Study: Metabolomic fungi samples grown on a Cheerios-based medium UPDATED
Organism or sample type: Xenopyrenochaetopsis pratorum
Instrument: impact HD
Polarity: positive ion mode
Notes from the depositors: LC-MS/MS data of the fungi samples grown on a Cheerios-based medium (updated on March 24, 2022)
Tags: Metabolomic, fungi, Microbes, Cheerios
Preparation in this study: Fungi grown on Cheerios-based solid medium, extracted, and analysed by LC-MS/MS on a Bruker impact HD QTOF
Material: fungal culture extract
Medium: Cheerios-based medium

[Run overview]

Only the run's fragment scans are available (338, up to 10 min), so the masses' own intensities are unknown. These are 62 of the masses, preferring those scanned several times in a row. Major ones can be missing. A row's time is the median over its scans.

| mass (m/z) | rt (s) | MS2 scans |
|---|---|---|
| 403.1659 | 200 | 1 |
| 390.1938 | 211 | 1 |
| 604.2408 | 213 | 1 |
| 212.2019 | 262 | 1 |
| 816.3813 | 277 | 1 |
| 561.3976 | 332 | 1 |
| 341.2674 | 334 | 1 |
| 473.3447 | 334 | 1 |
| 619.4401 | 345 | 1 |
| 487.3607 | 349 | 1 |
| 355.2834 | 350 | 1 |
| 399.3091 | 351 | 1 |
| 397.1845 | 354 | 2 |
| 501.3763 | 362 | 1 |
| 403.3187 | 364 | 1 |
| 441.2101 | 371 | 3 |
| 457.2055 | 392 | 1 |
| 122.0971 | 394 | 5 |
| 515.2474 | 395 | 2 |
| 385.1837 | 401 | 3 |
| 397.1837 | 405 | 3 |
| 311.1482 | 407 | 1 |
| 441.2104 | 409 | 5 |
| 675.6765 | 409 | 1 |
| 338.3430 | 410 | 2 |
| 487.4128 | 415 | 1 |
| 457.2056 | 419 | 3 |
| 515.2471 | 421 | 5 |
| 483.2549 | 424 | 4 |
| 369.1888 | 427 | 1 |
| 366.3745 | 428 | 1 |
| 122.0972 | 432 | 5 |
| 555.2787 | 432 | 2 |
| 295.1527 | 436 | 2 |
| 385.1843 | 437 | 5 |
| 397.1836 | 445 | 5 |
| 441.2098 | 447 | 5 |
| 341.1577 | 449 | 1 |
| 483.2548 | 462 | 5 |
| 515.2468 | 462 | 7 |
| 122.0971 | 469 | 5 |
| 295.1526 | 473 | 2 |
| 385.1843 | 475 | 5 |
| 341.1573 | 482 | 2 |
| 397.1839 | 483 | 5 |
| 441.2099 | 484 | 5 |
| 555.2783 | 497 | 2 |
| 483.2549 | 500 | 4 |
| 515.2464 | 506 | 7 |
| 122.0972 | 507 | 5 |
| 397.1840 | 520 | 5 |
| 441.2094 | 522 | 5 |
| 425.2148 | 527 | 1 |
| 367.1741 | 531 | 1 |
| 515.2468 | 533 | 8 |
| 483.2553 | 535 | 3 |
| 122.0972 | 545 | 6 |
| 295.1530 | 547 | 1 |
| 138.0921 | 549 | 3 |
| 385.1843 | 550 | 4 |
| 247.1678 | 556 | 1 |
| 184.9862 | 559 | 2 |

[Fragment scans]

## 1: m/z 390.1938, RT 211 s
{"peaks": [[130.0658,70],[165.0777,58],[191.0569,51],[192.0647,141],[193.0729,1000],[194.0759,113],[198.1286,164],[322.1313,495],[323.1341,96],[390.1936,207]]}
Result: Neutral formula C22H23N5O2 ([M+H]+); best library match Roquefortine C, SMILES C=CC(C)(C)C12CC3C(O)=NC(=Cc4cnc[nH]4)C(=O)N3C1Nc1ccccc12. Belongs to Organoheterocyclic compounds > Indoles and derivatives.
Peak formulas, by exact mass: 130.0658 C9H8N+ | 165.0777 C7H9N4O+ | 191.0569 C8H7N4O2+ loss of C14H17N | 192.0647 C8H8N4O2+• | 193.0729 C8H9N4O2+ loss of C14H15N | 198.1286 C14H16N+ loss of C8H8N4O2 | 390.1936 precursor

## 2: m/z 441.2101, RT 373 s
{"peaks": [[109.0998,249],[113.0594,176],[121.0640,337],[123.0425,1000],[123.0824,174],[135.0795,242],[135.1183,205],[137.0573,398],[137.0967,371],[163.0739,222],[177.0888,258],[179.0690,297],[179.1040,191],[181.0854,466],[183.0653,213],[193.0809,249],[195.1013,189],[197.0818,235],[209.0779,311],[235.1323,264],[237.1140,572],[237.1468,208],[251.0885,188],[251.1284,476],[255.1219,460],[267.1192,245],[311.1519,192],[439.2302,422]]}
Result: Likely formula C20H34O9 ([M+Na]+, ion C20H34NaO9+). A better scan would help confirm this. Confidence 0.80.
Peak formulas, by exact mass: 109.0998 C8H13+ | 113.0594 C6H9O2+ | 135.0795 C9H11O+ | 137.0967 C9H13O+ | 163.0739 C10H11O2+ | 179.1040 C9H16NaO2+ | 235.1323 C14H19O3+ | 251.0885 C11H16NaO5+ loss of C9H18O4 | 251.1284 C14H19O4+

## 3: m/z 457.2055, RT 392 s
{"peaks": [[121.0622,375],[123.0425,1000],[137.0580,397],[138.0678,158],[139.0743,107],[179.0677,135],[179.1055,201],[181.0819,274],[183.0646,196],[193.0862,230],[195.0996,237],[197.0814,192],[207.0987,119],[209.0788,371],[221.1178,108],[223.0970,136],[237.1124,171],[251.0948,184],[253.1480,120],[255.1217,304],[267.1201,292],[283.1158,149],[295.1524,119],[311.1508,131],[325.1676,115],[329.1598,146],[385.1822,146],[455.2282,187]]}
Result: Likely formula C20H34O10 ([M+Na]+, ion C20H34NaO10+). A better scan would help confirm this. Confidence 0.80.
Peak formulas, by exact mass: 138.0678 C8H10O2+• | 139.0743 C8H11O2+ | 179.1055 C11H15O2+ | 193.0862 C11H13O3+ | 207.0987 C10H16NaO3+ | 221.1178 C13H17O3+ | 223.0970 C12H15O4+ | 329.1598 C16H25O7+ loss of C4H9NaO3

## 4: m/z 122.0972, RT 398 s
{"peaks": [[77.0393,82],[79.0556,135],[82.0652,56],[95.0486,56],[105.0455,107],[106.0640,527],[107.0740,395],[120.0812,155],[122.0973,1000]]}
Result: Likely formula C8H11N ([M+H]+, ion C8H12N+).

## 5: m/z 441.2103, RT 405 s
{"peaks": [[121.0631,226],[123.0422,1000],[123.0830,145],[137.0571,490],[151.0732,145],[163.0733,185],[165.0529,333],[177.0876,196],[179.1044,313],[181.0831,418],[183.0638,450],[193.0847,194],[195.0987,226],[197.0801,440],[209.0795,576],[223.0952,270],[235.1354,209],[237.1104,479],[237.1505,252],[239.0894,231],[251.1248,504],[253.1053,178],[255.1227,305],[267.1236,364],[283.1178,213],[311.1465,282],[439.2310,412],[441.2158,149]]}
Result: Likely formula C20H34O9 ([M+Na]+, ion C20H34NaO9+). Confidence 0.82.
Peak formulas, by exact mass: 151.0732 C7H12NaO2+ | 163.0733 C8H12NaO2+ | 179.1044 C9H16NaO2+ | 193.0847 C11H13O3+ | 251.1248 C12H20NaO4+ loss of C8H14O5 | 283.1178 C14H19O6+

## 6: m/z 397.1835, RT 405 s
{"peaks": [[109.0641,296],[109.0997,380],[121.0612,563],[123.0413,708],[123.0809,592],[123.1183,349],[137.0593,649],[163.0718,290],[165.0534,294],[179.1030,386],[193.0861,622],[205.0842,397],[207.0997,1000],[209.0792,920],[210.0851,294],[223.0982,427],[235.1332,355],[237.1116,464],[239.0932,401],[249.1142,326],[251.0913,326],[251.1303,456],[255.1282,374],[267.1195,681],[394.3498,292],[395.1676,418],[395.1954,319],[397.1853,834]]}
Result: Likely formula C18H30O8 ([M+Na]+, ion C18H30NaO8+). A better scan would help confirm this. Confidence 0.84.
Peak formulas, by exact mass: 109.0641 C7H9O+ | 163.0718 C8H12NaO2+ | 179.1030 C9H16NaO2+ | 193.0861 C11H13O3+ | 235.1332 C14H19O3+ | 397.1853 precursor

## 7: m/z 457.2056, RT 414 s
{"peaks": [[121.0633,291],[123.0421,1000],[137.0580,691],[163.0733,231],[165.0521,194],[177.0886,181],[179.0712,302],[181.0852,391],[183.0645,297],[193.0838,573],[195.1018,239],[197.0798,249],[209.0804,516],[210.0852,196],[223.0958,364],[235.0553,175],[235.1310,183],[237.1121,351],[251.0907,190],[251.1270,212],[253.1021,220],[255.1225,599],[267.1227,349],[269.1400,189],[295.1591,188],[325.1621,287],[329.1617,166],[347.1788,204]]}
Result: Likely formula C20H34O10 ([M+Na]+, ion C20H34NaO10+). A better scan would help confirm this. Confidence 0.80.
Peak formulas, by exact mass: 163.0733 C8H12NaO2+ | 193.0838 C9H14NaO3+ | 223.0958 C12H15O4+ | 251.0907 C13H15O5+ | 251.1270 C14H19O4+ | 325.1621 C15H26NaO6+ loss of C5H8O4

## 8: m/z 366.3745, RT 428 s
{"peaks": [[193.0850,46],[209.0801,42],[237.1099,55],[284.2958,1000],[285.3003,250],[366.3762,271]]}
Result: Tentatively N-cyclohexyloctadecanamide, CCCCCCCCCCCCCCCCCC(=O)NC1CCCCC1 or a related isomer (C24H47NO, [M+H]+). A better scan would help confirm this. Confidence 0.68.
Peak formulas, by exact mass: 284.2958 C18H38NO+ loss of C6H10 | 366.3762 precursor

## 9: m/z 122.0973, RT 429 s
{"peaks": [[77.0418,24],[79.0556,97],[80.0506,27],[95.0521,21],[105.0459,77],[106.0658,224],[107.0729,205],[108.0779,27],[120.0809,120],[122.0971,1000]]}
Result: Likely formula C8H11N ([M+H]+, ion C8H12N+). Confidence 1.00. Likely class: Pyridines and derivatives.
Peak formulas, by exact mass: 106.0658 C7H8N+ loss of CH4 | 107.0729 C7H9N+• | 122.0971 precursor
Chance of each structure for C8H11N [M+H]+: 2,4,6-Trimethylpyridine, Cc1cc(C)nc(C)c1, p=0.38 | 2,3,6-trimethylpyridine, Cc1ccc(C)c(C)n1, p=0.04 | something else, p=0.58

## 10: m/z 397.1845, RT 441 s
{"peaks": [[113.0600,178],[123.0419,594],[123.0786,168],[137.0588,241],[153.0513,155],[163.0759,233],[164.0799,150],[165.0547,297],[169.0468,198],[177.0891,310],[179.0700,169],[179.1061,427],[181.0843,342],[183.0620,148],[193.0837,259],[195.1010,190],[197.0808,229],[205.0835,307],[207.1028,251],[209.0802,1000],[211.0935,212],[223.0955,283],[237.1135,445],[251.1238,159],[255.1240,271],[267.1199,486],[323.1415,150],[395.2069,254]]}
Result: Likely formula C18H30O8 ([M+Na]+, ion C18H30NaO8+). Confidence 0.86.
Peak formulas, by exact mass: 113.0600 C6H9O2+ | 153.0513 C6H10NaO3+ | 163.0759 C10H11O2+ | 169.0468 C6H10NaO4+ | 179.1061 C11H15O2+ | 193.0837 C9H14NaO3+ | 205.0835 C10H14NaO3+ loss of C8H16O5 | 211.0935 C9H16NaO4+ loss of C9H14O4 | 223.0955 C12H15O4+ | 251.1238 C12H20NaO4+ loss of C6H10O4

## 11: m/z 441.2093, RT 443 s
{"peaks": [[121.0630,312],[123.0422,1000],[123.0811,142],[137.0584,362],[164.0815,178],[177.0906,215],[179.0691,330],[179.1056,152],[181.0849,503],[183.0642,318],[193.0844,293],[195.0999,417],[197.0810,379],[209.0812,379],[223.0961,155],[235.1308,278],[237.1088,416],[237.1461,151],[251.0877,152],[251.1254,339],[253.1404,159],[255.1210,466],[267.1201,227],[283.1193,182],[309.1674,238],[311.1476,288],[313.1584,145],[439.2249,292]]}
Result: Likely formula C20H34O9 ([M+Na]+, ion C20H34NaO9+). A better scan would help confirm this. Confidence 0.81.
Peak formulas, by exact mass: 179.1056 C11H15O2+ | 223.0961 C12H15O4+ | 251.0877 C11H16NaO5+ loss of C9H18O4 | 253.1404 C12H22NaO4+ loss of C8H12O5 | 309.1674 C15H26NaO5+ loss of C5H8O4

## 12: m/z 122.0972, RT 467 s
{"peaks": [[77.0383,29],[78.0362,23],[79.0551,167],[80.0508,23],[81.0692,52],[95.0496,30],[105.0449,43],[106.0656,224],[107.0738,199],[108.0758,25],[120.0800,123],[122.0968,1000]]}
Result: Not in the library, but it fragments like 3,5-Dimethylpyridine (Cc1cncc(C)c1) offset by +14.0157 = +CH2. Ion C8H12N+, neutral C8H11N. Likely change: one more CH2 (methylated form or homolog). Treat the relationship as a lead only.
Peak formulas, by exact mass: 77.0383 C6H5+ loss of C2H7N | 79.0551 C6H7+ loss of C2H5N | 81.0692 C6H9+ loss of C2H3N | 106.0656 C7H8N+ loss of CH4 | 107.0738 C7H9N+• | 122.0968 precursor

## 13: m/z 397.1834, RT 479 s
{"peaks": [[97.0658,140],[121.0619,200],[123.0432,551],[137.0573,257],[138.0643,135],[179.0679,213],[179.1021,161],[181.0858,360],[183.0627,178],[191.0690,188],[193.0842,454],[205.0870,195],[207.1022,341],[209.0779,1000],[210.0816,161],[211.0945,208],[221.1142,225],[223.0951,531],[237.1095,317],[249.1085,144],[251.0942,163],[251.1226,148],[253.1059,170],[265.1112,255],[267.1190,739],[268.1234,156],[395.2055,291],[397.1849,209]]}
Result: Likely formula C18H30O8 ([M+Na]+, ion C18H30NaO8+). A better scan would help confirm this. Confidence 0.78.
Peak formulas, by exact mass: 191.0690 C11H11O3+ | 205.0870 C12H13O3+ | 207.1022 C12H15O3+ | 221.1142 C11H18NaO3+ loss of C7H12O5 | 249.1085 C12H18NaO4+ loss of C6H12O4 | 397.1849 precursor

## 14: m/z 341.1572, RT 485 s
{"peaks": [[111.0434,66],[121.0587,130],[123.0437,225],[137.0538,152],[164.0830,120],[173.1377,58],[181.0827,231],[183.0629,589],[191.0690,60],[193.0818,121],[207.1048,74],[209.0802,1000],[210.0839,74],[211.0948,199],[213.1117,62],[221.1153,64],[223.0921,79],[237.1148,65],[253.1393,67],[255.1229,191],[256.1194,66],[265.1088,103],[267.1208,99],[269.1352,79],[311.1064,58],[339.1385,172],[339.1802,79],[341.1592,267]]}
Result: Likely formula C15H26O7 ([M+Na]+, ion C15H26NaO7+). A better scan would help confirm this. Confidence 0.72.
Peak formulas, by exact mass: 111.0434 C6H7O2+ | 164.0830 C10H12O2+• | 193.0818 C9H14NaO3+ loss of C6H12O4 | 213.1117 C11H17O4+ loss of C4H9NaO3 | 223.0921 C10H16NaO4+ loss of C5H10O3 | 253.1393 C12H22NaO4+ loss of C3H4O3 | 269.1352 C12H22NaO5+ loss of C3H4O2 | 341.1592 precursor

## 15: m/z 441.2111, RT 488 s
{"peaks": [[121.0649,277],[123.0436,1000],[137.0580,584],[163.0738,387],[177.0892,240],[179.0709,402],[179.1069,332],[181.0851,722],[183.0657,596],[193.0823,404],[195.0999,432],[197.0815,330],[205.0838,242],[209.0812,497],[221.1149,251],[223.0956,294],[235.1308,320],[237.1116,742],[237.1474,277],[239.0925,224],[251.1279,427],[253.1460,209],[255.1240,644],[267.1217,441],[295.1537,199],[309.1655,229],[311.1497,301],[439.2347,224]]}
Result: Likely formula C20H34O9 ([M+Na]+, ion C20H34NaO9+). A better scan would help confirm this. Confidence 0.75.
Peak formulas, by exact mass: 179.1069 C11H15O2+ | 193.0823 C9H14NaO3+ | 205.0838 C10H14NaO3+ | 221.1149 C11H18NaO3+ | 223.0956 C12H15O4+ | 239.0925 C12H15O5+ | 251.1279 C14H19O4+ | 295.1537 C16H23O5+ | 309.1655 C15H26NaO5+ loss of C5H8O4 | 311.1497 C16H23O6+

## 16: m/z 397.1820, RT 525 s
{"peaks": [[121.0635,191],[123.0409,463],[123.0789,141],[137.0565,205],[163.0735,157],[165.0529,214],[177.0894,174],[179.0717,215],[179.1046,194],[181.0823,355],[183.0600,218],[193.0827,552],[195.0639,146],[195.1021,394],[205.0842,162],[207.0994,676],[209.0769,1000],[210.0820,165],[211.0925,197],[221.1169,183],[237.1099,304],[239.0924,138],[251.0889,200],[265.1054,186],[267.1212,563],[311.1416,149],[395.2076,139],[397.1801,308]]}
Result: Likely formula C18H30O8 ([M+Na]+, ion C18H30NaO8+). A better scan would help confirm this. Confidence 0.82.
Peak formulas, by exact mass: 163.0735 C8H12NaO2+ | 179.1046 C9H16NaO2+ | 193.0827 C9H14NaO3+ | 195.0639 C10H11O4+ | 207.0994 C10H16NaO3+ loss of C8H14O5 | 211.0925 C9H16NaO4+ loss of C9H14O4 | 221.1169 C13H17O3+ | 239.0924 C12H15O5+ | 251.0889 C11H16NaO5+ loss of C7H14O3 | 265.1054 C12H18NaO5+ loss of C6H12O3 | 397.1801 precursor

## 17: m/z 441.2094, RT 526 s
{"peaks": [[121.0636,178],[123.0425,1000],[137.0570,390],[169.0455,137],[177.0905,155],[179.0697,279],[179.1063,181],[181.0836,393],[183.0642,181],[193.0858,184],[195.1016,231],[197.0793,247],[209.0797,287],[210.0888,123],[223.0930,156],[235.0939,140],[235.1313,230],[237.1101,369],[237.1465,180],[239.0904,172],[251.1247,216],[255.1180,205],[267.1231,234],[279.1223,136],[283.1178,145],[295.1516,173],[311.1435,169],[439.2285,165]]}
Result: Likely formula C20H34O9 ([M+Na]+, ion C20H34NaO9+). A better scan would help confirm this. Confidence 0.81.
Peak formulas, by exact mass: 169.0455 C6H10NaO4+ | 179.1063 C11H15O2+ | 193.0858 C11H13O3+ | 210.0888 C11H14O4+• | 223.0930 C10H16NaO4+ | 235.0939 C11H16NaO4+ | 239.0904 C12H15O5+ | 251.1247 C12H20NaO4+ loss of C8H14O5 | 283.1178 C14H19O6+ | 295.1516 C14H24NaO5+ loss of C6H10O4 | 311.1435 C14H24NaO6+ loss of C6H10O3

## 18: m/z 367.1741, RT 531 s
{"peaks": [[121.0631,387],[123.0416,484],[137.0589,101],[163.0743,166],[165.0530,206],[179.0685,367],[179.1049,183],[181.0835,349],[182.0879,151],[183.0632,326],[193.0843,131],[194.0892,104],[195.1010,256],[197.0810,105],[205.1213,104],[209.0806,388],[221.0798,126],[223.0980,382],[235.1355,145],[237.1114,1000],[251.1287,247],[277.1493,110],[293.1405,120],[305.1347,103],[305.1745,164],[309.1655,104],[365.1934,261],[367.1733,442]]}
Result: Likely formula C17H28O7 ([M+Na]+, ion C17H28NaO7+). A better scan would help confirm this. Confidence 0.72.
Peak formulas, by exact mass: 163.0743 C10H11O2+ | 205.1213 C13H17O2+ | 251.1287 C14H19O4+ | 305.1347 C15H22NaO5+ loss of C2H6O2 | 309.1655 C15H26NaO5+ loss of C2H2O2 | 367.1733 precursor

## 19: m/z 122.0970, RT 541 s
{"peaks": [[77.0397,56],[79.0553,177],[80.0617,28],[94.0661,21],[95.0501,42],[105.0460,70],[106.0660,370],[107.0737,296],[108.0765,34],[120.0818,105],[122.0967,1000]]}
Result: Likely formula C8H11N ([M+H]+, ion C8H12N+). Confidence 1.00. Likely class: Pyridines and derivatives.
Peak formulas, by exact mass: 79.0553 C6H7+ loss of C2H5N | 94.0661 C6H8N+ loss of C2H4 | 106.0660 C7H8N+ loss of CH4 | 107.0737 C7H9N+• | 122.0967 precursor
Chance of each structure for C8H11N [M+H]+: 2,4,6-Trimethylpyridine, Cc1cc(C)nc(C)c1, p=0.38 | 2,3,6-trimethylpyridine, Cc1ccc(C)c(C)n1, p=0.04 | something else, p=0.58

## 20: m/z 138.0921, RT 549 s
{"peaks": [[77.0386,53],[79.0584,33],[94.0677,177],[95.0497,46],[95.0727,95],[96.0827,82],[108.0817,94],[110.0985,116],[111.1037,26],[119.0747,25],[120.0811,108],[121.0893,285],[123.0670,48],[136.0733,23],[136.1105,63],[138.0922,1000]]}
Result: Likely formula C8H11NO ([M+H]+, ion C8H12NO+). Confidence 0.89.
Peak formulas, by exact mass: 77.0386 C6H5+ loss of C2H7NO | 95.0497 C6H7O+ loss of C2H5N | 108.0817 C7H10N+ loss of CH2O | 120.0811 C8H10N+ loss of H2O | 121.0893 C8H11N+• | 138.0922 precursor

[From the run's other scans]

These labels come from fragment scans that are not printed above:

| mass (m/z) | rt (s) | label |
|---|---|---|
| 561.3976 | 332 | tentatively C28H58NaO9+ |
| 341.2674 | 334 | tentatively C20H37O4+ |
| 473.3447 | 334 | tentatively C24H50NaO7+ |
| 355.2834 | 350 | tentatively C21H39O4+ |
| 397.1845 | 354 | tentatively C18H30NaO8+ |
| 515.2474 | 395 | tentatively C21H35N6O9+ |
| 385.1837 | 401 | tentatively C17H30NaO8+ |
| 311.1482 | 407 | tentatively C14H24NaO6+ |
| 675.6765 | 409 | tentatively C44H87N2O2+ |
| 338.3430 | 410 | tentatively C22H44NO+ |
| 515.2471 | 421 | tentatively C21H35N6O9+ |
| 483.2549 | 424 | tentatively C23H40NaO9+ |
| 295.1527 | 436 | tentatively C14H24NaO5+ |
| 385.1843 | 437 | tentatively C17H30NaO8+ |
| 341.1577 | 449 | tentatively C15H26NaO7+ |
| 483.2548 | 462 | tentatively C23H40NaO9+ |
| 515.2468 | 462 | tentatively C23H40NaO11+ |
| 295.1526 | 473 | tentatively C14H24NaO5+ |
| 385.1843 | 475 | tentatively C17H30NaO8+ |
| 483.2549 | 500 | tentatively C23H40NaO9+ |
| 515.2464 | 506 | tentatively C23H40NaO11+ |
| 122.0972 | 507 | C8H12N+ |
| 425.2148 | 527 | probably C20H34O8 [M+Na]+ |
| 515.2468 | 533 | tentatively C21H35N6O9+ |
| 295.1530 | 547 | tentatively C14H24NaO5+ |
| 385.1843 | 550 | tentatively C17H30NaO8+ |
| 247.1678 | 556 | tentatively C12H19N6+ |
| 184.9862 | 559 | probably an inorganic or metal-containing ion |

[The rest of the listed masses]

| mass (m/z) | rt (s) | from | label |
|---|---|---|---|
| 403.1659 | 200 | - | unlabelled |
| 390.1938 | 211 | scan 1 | putatively Roquefortine C, C22H23N5O2 [M+H]+ |
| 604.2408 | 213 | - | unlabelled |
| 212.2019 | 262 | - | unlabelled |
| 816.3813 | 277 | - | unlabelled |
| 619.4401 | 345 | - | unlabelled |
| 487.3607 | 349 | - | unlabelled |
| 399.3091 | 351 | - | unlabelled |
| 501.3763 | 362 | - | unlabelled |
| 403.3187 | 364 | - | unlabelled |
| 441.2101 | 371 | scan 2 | probably C20H34O9 [M+Na]+ |
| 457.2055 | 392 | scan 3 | probably C20H34O10 [M+Na]+ |
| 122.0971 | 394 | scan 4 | probably C8H11N [M+H]+ |
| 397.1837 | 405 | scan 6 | probably C18H30O8 [M+Na]+ |
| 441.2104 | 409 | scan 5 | probably C20H34O9 [M+Na]+ |
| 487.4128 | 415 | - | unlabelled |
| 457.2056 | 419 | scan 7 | probably C20H34O10 [M+Na]+ |
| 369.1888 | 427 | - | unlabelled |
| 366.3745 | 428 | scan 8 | tentatively N-cyclohexyloctadecanamide or an isomer, C24H47NO [M+H]+, usually a lab contaminant |
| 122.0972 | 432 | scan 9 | probably C8H11N [M+H]+ |
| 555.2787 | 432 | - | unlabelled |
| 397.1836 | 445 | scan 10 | probably C18H30O8 [M+Na]+ |
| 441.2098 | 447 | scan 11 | probably C20H34O9 [M+Na]+ |
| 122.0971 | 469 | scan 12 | C8H12N+ |
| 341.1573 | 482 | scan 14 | probably C15H26O7 [M+Na]+ |
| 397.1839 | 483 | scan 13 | probably C18H30O8 [M+Na]+ |
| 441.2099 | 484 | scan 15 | probably C20H34O9 [M+Na]+ |
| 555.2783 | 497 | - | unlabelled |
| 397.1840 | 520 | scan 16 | probably C18H30O8 [M+Na]+ |
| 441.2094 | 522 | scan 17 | probably C20H34O9 [M+Na]+ |
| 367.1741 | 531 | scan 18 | probably C17H28O7 [M+Na]+ |
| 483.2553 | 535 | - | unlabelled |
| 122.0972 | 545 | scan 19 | probably C8H11N [M+H]+ |
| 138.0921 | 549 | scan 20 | probably C8H11NO [M+H]+ |

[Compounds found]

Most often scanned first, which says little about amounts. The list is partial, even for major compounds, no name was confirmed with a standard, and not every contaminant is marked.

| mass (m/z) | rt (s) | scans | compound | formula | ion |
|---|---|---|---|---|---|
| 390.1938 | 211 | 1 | putatively Roquefortine C | C22H23N5O2 | [M+H]+ |
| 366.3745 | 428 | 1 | tentatively N-cyclohexyloctadecanamide or an isomer, usually a lab contaminant | C24H47NO | [M+H]+ |